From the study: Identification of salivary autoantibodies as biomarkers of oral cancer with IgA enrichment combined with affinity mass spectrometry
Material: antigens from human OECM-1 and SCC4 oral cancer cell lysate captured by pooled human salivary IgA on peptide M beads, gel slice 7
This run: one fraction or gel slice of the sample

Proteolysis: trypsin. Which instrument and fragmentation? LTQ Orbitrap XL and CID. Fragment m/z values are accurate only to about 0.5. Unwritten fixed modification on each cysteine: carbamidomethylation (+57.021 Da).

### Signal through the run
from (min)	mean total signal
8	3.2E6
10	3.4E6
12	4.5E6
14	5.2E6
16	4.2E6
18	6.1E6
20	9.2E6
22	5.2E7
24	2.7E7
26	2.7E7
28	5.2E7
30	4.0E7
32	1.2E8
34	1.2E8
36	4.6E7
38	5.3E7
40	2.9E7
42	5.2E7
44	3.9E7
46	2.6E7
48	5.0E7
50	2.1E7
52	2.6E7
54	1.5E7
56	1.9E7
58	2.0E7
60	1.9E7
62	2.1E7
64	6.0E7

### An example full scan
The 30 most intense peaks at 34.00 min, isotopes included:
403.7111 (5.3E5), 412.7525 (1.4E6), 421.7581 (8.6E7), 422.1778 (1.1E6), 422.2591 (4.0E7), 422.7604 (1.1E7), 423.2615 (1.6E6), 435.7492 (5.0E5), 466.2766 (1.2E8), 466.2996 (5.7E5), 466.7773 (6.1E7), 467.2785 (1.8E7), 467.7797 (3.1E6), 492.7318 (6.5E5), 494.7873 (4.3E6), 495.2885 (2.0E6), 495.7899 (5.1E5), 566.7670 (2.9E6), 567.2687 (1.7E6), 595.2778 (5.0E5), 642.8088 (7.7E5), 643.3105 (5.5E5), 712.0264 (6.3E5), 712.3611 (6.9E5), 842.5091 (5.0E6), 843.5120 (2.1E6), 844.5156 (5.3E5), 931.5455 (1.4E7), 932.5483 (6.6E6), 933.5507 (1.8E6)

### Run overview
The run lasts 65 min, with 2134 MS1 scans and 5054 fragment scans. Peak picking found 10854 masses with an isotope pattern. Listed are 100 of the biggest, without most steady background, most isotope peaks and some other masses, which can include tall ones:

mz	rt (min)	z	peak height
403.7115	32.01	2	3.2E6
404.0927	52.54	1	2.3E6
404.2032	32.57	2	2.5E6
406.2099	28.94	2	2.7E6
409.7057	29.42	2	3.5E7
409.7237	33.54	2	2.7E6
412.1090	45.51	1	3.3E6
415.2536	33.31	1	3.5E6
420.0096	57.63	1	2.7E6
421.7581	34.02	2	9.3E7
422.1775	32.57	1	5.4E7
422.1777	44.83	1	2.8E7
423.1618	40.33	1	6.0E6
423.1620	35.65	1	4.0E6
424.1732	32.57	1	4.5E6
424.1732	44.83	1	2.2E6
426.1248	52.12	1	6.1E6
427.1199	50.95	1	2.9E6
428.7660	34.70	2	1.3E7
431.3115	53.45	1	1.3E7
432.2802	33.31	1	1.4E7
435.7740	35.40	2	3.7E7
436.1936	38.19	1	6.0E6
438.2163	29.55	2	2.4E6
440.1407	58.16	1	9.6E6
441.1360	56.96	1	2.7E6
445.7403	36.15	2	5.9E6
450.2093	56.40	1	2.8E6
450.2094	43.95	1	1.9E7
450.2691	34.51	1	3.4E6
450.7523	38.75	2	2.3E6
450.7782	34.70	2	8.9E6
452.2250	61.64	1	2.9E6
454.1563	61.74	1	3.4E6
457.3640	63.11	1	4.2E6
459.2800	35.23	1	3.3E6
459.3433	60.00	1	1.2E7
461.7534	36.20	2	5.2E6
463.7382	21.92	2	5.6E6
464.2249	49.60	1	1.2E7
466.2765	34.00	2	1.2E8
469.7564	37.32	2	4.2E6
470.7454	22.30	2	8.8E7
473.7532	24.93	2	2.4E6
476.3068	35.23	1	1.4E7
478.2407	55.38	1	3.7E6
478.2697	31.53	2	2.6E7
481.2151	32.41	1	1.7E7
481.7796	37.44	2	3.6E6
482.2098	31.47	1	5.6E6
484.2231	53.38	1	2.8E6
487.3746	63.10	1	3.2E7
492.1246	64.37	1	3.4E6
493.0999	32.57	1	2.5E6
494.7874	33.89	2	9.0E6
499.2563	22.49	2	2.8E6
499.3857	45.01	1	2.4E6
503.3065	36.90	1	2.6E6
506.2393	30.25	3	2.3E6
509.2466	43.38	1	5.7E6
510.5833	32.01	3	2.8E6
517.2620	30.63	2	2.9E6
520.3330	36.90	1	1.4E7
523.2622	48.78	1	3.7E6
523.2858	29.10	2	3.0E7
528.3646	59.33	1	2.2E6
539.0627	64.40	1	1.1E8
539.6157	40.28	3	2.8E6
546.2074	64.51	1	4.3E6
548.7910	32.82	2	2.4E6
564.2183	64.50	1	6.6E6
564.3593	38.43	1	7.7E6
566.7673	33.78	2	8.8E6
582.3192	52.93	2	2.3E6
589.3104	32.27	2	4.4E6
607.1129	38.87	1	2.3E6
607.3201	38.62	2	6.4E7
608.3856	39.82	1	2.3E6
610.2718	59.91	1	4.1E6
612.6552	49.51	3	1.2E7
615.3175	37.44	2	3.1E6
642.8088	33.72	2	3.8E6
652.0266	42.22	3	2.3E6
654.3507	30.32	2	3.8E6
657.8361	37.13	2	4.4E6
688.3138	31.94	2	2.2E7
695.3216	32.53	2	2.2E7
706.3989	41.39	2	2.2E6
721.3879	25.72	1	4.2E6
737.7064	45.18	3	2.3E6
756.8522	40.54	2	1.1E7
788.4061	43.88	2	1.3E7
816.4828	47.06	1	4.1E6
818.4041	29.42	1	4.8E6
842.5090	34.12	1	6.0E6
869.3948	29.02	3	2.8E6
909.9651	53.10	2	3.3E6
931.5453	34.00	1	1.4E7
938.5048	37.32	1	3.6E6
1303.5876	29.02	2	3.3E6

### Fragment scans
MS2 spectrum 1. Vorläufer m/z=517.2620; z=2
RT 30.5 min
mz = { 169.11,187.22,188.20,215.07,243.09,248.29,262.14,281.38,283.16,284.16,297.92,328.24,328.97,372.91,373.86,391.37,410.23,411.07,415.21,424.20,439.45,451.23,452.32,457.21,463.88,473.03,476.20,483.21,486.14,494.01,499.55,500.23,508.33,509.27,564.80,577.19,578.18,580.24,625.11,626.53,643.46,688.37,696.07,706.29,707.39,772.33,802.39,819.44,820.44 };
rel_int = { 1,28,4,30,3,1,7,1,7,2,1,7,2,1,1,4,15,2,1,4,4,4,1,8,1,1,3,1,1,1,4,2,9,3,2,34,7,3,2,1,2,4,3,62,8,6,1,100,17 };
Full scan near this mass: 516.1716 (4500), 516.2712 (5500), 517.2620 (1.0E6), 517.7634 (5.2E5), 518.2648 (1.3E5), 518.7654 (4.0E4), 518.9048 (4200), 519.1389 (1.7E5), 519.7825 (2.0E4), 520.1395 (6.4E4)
Top candidate: TLLEGEESR 99%
Protein: Keratin, type II cytoskeletal 1 (KRT1, P04264) (or a close relative), a common contaminant
Explained peaks: 262.14 (y2), 577.19 (y5), 706.29 (y6), 819.44 (y7), 410.23 (y7^2+), 215.07 (b2), 328.24 (b3), 457.21 (b4), 643.46 (b6), 772.33 (b7), 688.37 (y6-H2O), 187.22 (a2), 508.33 (parent-H2O^2+), 578.18 (y5 M+1), 707.39 (y6 M+1), 820.44 (y7 M+1)

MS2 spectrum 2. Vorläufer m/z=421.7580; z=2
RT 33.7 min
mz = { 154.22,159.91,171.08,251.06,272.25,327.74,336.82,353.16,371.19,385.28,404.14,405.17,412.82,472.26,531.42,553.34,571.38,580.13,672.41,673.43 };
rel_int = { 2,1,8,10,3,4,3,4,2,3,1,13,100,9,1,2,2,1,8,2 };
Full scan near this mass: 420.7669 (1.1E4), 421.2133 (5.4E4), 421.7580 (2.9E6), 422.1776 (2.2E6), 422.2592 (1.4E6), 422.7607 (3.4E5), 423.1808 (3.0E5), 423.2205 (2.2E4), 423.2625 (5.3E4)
Top candidate: VATVSLPR 99%
Protein: Trypsin (P00761, Sus scrofa), a common contaminant
Explained peaks: 385.28 (y3), 472.26 (y4), 672.41 (y6), 336.82 (y6^2+), 171.08 (b2), 371.19 (b4), 327.74 (y6-H2O^2+), 353.16 (b4-H2O), 412.82 (parent-H2O^2+), 673.43 (y6 M+1)

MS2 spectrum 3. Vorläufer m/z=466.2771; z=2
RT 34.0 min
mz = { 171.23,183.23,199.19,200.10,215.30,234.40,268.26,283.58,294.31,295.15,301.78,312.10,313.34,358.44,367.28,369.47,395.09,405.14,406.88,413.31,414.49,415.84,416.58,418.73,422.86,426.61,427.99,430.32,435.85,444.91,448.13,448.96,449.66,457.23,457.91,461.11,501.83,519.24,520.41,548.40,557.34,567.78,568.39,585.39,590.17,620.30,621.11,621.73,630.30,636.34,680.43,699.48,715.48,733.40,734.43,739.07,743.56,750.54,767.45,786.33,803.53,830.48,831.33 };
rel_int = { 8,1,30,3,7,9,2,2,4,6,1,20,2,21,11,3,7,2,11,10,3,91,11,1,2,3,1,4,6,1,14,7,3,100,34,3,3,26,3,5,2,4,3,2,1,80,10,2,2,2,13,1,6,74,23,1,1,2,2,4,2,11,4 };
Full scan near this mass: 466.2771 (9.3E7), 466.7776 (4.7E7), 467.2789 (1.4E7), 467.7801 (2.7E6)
Top candidate: TPLTATLSK 99%
Protein: Immunoglobulin heavy constant alpha 1 (IGHA1, P01876)
Explained peaks: 448.13 (y4), 519.24 (y5), 620.30 (y6), 733.40 (y7), 367.28 (y7^2+), 830.48 (y8), 415.84 (y8^2+), 199.19 (b2), 312.10 (b3), 413.31 (b4), 585.39 (b6), 715.48 (y7-H2O), 406.88 (y8-H2O^2+), 295.15 (b3-NH3), 395.09 (b4-H2O), 680.43 (b7-H2O), 767.45 (b8-H2O), 457.23 (parent-H2O^2+), 414.49 (b4 M+1), 520.41 (y5 M+1), 621.11 (y6 M+1), 734.43 (y7 M+1), 831.33 (y8 M+1)

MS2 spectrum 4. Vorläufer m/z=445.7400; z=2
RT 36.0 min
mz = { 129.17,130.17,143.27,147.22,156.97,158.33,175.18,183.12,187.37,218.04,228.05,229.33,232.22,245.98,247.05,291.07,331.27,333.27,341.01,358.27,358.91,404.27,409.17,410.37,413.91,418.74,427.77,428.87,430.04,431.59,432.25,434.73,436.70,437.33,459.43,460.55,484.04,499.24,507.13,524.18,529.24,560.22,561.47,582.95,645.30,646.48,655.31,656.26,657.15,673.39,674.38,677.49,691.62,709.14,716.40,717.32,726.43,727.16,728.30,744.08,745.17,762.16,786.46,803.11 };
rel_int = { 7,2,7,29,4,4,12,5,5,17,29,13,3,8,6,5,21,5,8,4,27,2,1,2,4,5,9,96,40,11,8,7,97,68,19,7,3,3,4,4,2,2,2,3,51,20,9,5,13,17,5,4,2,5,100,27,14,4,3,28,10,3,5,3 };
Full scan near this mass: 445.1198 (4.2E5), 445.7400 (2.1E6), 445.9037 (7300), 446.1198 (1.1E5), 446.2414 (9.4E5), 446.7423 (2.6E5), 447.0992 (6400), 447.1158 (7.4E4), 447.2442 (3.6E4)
Top candidate: SSAWQLAK 99%
Protein: BPI fold-containing family A member 2 (BPIFA2, Q96DR5)
Explained peaks: 147.22 (y1), 331.27 (y3), 459.43 (y4), 645.30 (y5), 716.40 (y6), 358.91 (y6^2+), 175.18 (b2), 432.25 (b4), 560.22 (b5), 673.39 (b6), 129.17 (y1-H2O), 786.46 (y7-NH3), 156.97 (b2-H2O), 228.05 (b3-H2O), 655.31 (b6-H2O), 726.43 (b7-H2O), 404.27 (a4), 218.04 (y2 or a3), 436.70 (parent-H2O^2+), 460.55 (y4 M+1), 646.48 (y5 M+1), 674.38 (b6 M+1), 717.32 (y6 M+1)

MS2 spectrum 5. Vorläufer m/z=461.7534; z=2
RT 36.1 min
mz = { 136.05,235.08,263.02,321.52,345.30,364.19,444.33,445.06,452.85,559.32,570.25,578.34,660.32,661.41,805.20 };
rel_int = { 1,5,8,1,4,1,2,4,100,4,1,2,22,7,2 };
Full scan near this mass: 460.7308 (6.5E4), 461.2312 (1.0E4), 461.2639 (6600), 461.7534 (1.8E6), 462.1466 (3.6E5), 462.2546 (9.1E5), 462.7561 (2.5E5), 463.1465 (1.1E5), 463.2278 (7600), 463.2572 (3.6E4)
Top candidate: VYTVDLGR 90%
Protein: Polymeric immunoglobulin receptor (PIGR, P01833)
Explained peaks: 345.30 (y3), 559.32 (y5), 660.32 (y6), 263.02 (b2), 364.19 (b3), 578.34 (b5), 445.06 (b4-H2O), 235.08 (a2), 452.85 (parent-H2O^2+), 136.05 (imm(Y)), 661.41 (y6 M+1)

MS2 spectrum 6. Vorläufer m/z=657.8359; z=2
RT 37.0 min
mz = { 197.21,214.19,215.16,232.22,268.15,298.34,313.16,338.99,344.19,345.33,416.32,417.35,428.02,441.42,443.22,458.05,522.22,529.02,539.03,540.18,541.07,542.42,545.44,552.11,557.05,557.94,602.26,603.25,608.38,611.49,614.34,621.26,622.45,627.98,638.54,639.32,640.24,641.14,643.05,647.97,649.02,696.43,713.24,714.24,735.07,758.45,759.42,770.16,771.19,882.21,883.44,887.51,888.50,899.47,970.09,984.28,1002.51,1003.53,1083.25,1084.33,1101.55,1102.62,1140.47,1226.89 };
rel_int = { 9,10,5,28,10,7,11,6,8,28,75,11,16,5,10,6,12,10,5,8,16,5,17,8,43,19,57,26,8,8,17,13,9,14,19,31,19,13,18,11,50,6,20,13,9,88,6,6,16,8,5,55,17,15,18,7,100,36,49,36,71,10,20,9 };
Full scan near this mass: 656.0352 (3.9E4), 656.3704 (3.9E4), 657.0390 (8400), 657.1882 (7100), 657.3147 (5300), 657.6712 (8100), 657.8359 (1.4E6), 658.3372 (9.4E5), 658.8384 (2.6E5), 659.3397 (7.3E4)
Top candidate: VNVDEVGGEALGR 99%
Protein: Hemoglobin subunit beta (HBB, P68871) (or a close relative)
Explained peaks: 232.22 (y2), 345.33 (y3), 416.32 (y4), 545.44 (y5), 602.26 (y6), 758.45 (y8), 887.51 (y9), 1002.51 (y10), 1101.55 (y11), 608.38 (y12^2+), 214.19 (b2), 313.16 (b3), 428.02 (b4), 557.05 (b5), 713.24 (b7), 770.16 (b8), 899.47 (b9), 1140.47 (b12), 197.21 (b2-NH3), 539.03 (b5-H2O), 540.18 (b5-NH3), 639.32 (b6-NH3), 696.43 (b7-NH3), 882.21 (b9-NH3), 649.02 (parent-H2O^2+), 417.35 (y4 M+1), 557.94 (b5 M+1), 603.25 (y6 M+1), 759.42 (y8 M+1), 888.50 (y9 M+1), 1003.53 (y10 M+1), 1102.62 (y11 M+1)

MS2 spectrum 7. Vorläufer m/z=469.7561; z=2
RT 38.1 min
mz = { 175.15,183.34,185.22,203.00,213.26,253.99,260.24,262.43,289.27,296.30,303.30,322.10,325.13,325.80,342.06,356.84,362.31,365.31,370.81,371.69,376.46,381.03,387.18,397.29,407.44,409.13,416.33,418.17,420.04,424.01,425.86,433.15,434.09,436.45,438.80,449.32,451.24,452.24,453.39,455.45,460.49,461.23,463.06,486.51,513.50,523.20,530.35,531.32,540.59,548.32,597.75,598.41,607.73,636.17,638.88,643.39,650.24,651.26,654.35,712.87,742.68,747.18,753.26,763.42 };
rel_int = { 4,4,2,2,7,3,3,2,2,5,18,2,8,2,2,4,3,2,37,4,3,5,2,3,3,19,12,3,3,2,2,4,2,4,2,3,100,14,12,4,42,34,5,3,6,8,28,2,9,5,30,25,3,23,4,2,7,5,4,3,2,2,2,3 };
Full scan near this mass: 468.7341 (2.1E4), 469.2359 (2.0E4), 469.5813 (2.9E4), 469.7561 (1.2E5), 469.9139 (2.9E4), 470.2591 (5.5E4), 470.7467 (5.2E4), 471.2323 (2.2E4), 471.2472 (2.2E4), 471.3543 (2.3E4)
Top candidate: [-17.0265]-QSPINLQR 99%
Protein: Carbonic anhydrase 6 (CA6, P23280)
Explained peaks: 175.15 (y1), 303.30 (y2), 416.33 (y3), 530.35 (y4), 643.39 (y5), 370.81 (y6^2+), 296.30 (b3), 409.13 (b4), 523.20 (b5), 636.17 (b6), 460.49 (parent-H2O^2+), 531.32 (y4 M+1)

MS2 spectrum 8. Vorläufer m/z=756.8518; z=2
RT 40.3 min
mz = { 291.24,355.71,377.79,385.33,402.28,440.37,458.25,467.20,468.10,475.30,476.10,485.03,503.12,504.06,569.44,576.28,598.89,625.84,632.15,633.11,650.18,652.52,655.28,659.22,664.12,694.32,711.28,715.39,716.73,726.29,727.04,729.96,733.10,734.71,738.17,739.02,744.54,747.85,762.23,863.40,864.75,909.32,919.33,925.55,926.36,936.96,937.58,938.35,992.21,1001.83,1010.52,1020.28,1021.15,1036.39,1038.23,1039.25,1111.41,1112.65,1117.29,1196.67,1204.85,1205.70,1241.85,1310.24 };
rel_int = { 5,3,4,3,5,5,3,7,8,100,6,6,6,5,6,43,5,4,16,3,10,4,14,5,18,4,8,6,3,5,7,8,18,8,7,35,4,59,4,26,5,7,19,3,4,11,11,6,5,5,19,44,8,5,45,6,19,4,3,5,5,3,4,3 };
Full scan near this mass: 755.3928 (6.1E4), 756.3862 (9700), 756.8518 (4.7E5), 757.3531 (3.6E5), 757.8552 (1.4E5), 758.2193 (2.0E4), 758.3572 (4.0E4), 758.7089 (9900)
Top candidate: DASGATFTWTPSSGK 99%
Protein: Immunoglobulin alpha-2 heavy chain (P0DOX2) (or a close relative)
Explained peaks: 291.24 (y3), 475.30 (y5), 576.28 (y6), 762.23 (y7), 863.40 (y8), 1010.52 (y9), 1111.41 (y10), 664.12 (y13^2+), 402.28 (b5), 503.12 (b6), 650.18 (b7), 937.58 (b9), 1038.23 (b10), 458.25 (y5-NH3), 632.15 (b7-H2O), 733.10 (b8-H2O), 919.33 (b9-H2O), 1020.28 (b10-H2O), 747.85 (parent-H2O^2+), 633.11 (b7-H2O M+1), 1021.15 (b10-H2O M+1), 1039.25 (b10 M+1)

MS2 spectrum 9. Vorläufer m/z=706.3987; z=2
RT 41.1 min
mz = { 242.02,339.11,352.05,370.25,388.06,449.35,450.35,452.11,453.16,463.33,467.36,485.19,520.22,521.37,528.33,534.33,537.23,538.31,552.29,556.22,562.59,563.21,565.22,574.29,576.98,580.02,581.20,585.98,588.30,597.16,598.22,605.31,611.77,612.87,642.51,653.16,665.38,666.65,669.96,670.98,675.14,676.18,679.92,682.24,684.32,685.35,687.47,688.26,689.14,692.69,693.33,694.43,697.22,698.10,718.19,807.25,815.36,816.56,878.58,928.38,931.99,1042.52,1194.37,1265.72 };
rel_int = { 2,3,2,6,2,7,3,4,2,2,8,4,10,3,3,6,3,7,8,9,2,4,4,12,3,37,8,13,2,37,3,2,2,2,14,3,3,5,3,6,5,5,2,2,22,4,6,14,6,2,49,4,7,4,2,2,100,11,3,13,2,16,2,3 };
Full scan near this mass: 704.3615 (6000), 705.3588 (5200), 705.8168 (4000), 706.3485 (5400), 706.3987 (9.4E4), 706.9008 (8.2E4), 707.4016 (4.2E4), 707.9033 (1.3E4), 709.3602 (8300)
Top candidate: GALQNIIPASTGAAK 99%
Protein: Glyceraldehyde-3-phosphate dehydrogenase (GAPDH, P04406)
Explained peaks: 534.33 (y6), 605.31 (y7), 815.36 (y9), 928.38 (y10), 1042.52 (y11), 585.98 (y12^2+), 642.51 (y13^2+), 242.02 (b3), 370.25 (b4), 597.16 (b6), 807.25 (b8), 878.58 (b9), 588.30 (y7-NH3), 684.32 (y8-H2O), 352.05 (b4-H2O), 467.36 (b5-NH3), 693.33 (b7-NH3), 598.22 (b6 M+1), 694.43 (b7-NH3 M+1), 816.56 (y9 M+1)

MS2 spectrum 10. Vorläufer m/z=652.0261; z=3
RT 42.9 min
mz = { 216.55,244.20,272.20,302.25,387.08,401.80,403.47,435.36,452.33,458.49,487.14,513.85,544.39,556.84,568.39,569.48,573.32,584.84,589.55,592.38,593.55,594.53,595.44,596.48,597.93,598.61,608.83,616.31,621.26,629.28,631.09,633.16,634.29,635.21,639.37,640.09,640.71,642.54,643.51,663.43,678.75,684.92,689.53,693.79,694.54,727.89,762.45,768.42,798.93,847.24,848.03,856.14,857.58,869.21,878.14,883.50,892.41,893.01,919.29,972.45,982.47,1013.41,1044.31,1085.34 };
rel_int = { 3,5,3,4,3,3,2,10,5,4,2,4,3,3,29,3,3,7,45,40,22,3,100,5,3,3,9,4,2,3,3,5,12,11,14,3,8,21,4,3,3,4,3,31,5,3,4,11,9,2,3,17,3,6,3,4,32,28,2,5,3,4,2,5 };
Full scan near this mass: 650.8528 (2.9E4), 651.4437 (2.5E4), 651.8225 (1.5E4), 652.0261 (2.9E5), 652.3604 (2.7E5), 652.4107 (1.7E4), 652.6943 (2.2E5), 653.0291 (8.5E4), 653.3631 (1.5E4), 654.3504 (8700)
Top candidate: VAPEEHPVLLTEAPLNPK 98%
Protein: Actin, cytoplasmic 2 (ACTG1, P63261) (or a close relative)
Explained peaks: 244.20 (y2), 568.39 (y5), 639.37 (y6), 768.42 (y7), 435.36 (y8^2+), 982.47 (y9), 597.93 (y11^2+), 892.41 (y16^2+), 595.44 (y16^3+), 663.43 (b6), 972.45 (b9), 693.79 (b13^2+), 798.93 (b15^2+), 856.14 (b16^2+), 569.48 (y5 M+1)

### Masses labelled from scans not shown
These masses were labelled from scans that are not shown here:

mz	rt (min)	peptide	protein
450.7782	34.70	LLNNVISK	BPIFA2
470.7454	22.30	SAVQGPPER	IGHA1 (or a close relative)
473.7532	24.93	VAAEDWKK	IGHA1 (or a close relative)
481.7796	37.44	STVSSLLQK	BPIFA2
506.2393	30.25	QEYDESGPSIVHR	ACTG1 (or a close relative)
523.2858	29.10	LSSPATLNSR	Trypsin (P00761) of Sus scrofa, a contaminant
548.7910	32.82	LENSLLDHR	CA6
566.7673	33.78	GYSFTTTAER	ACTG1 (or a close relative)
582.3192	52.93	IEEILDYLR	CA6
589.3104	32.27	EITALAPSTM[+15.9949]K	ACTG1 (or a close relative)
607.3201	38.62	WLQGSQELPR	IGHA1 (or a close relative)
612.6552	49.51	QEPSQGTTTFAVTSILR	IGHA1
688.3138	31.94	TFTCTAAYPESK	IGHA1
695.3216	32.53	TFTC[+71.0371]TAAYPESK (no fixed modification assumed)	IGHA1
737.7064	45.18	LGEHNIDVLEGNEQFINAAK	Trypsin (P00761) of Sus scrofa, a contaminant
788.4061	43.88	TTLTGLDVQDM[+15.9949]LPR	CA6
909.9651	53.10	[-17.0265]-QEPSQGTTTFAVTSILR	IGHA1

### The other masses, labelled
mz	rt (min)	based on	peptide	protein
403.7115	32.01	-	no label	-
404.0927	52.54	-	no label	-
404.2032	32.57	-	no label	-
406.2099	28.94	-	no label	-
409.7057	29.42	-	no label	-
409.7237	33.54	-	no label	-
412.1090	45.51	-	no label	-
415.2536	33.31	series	likely a PEG-type polymer or detergent, in a series 44.026 Da apart in neutral mass	-
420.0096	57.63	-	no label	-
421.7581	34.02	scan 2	VATVSLPR	Trypsin (P00761) of Sus scrofa, a contaminant
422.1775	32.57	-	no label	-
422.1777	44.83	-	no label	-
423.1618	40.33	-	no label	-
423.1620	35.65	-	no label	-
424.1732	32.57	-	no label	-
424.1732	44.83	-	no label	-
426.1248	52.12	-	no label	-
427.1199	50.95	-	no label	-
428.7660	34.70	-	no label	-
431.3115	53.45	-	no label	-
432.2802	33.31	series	likely a PEG-type polymer or detergent, in a series 44.026 Da apart in neutral mass	-
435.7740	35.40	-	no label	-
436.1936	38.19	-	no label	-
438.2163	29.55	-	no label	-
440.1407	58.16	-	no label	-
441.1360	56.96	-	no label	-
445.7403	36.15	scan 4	SSAWQLAK	BPIFA2
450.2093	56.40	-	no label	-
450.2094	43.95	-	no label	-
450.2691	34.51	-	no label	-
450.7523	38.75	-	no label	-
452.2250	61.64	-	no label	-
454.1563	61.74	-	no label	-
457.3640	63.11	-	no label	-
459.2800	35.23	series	likely a PEG-type polymer or detergent, in a series 44.026 Da apart in neutral mass	-
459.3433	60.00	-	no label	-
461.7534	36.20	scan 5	VYTVDLGR	PIGR
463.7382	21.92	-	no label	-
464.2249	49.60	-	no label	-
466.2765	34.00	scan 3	TPLTATLSK	IGHA1
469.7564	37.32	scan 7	[-17.0265]-QSPINLQR	CA6
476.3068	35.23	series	likely a PEG-type polymer or detergent, in a series 44.026 Da apart in neutral mass	-
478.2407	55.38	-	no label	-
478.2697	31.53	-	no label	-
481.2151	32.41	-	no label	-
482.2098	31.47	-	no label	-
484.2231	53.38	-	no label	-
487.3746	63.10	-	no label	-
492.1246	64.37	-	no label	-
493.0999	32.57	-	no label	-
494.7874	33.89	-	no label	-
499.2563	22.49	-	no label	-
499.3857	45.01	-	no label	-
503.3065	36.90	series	likely a PEG-type polymer or detergent, in a series 44.026 Da apart in neutral mass	-
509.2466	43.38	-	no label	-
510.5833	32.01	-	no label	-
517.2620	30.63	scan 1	TLLEGEESR	KRT1 (or a close relative), a contaminant
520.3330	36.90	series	likely a PEG-type polymer or detergent, in a series 44.026 Da apart in neutral mass	-
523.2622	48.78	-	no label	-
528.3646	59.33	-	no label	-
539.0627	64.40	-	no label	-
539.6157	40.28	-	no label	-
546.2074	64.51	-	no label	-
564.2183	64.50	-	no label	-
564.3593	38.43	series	likely a PEG-type polymer or detergent, in a series 44.026 Da apart in neutral mass	-
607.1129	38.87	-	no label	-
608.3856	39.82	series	likely a PEG-type polymer or detergent, in a series 44.026 Da apart in neutral mass	-
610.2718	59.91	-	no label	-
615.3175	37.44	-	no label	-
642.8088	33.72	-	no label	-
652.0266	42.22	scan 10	VAPEEHPVLLTEAPLNPK	ACTG1 (or a close relative)
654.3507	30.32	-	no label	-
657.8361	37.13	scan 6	VNVDEVGGEALGR	HBB (or a close relative)
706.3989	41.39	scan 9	GALQNIIPASTGAAK	GAPDH
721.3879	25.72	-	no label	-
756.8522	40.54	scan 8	DASGATFTWTPSSGK	Immunoglobulin alpha-2 heavy chain (P0DOX2) (or a close relative)
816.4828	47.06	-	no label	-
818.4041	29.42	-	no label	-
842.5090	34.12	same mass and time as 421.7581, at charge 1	VATVSLPR	Trypsin (P00761) of Sus scrofa, a contaminant
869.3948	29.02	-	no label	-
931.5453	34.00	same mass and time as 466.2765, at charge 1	TPLTATLSK	IGHA1
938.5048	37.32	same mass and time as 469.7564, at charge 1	[-17.0265]-QSPINLQR	CA6
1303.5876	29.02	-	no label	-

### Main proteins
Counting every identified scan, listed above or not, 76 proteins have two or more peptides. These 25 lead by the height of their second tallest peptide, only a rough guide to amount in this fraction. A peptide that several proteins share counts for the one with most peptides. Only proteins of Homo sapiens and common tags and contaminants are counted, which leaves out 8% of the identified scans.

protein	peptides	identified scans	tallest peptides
Immunoglobulin heavy constant alpha 1 (IGHA1, P01876)	31	359	1.2E8 8.8E7 6.4E7
Trypsin (P00761, Sus scrofa), a common contaminant	8	61	9.3E7 3.0E7 2.3E6
Actin, cytoplasmic 2 (ACTG1, P63261) (or a close relative)	19	89	8.8E6 6.9E6 4.4E6
BPI fold-containing family A member 2 (BPIFA2, Q96DR5)	10	26	8.9E6 5.9E6 3.6E6
Carbonic anhydrase 6 (CA6, P23280)	9	87	1.3E7 4.2E6 2.4E6
Polymeric immunoglobulin receptor (PIGR, P01833)	33	114	5.2E6 2.4E6 1.8E6
Keratin, type II cytoskeletal 1 (KRT1, P04264), a common contaminant	26	61	2.9E6 2.0E6 1.3E6
Hemoglobin subunit beta (HBB, P68871)	10	28	4.4E6 1.6E6 1.4E6
Keratin, type I cytoskeletal 10 (KRT10, P13645), a common contaminant	25	58	1.4E6 1.3E6 1.0E6
Glyceraldehyde-3-phosphate dehydrogenase (GAPDH, P04406)	11	35	2.2E6 1.2E6 4.9E5
L-lactate dehydrogenase A chain (LDHA, P00338)	10	22	2.0E6 1.2E6 8.3E5
Hemoglobin subunit alpha (HBA1, P69905)	6	15	1.6E6 1.2E6 7.7E5
Albumin (ALB, P02768)	19	41	8.4E5 7.5E5 6.1E5
Immunoglobulin alpha-2 heavy chain (P0DOX2)	9	26	1.1E7 7.3E5 5.5E5
Keratin, type I cytoskeletal 9 (KRT9, P35527), a common contaminant	12	23	6.2E6 7.2E5 7.2E5
Alpha-1-antitrypsin (SERPINA1, P01009)	9	19	7.7E5 7.0E5 4.4E5
Immunoglobulin gamma-1 heavy chain (P0DOX5)	8	14	8.9E5 6.6E5 5.2E5
Keratin, type II cytoskeletal 2 epidermal (KRT2, P35908), a common contaminant	20	37	7.2E5 6.1E5 4.2E5
L-lactate dehydrogenase B chain (LDHB, P07195)	8	19	5.2E5 4.2E5 3.7E5
Apolipoprotein A-I (APOA1, P02647)	11	17	3.2E5 3.2E5 1.7E5
Keratin, type II cytoskeletal 5 (KRT5, P13647), a common contaminant	9	14	3.0E5 2.8E5 2.1E5
Fructose-bisphosphate aldolase A (ALDOA, P04075)	10	15	4.5E5 2.6E5 2.1E5
Alpha-S1-casein (CSN1S1, P02662, Bos taurus), a common contaminant	6	14	1.5E6 2.6E5 1.9E5
Clusterin (CLU, P10909)	7	14	4.7E5 2.5E5 2.3E5
Haptoglobin (HP, P00738)	9	21	2.4E5 2.3E5 1.9E5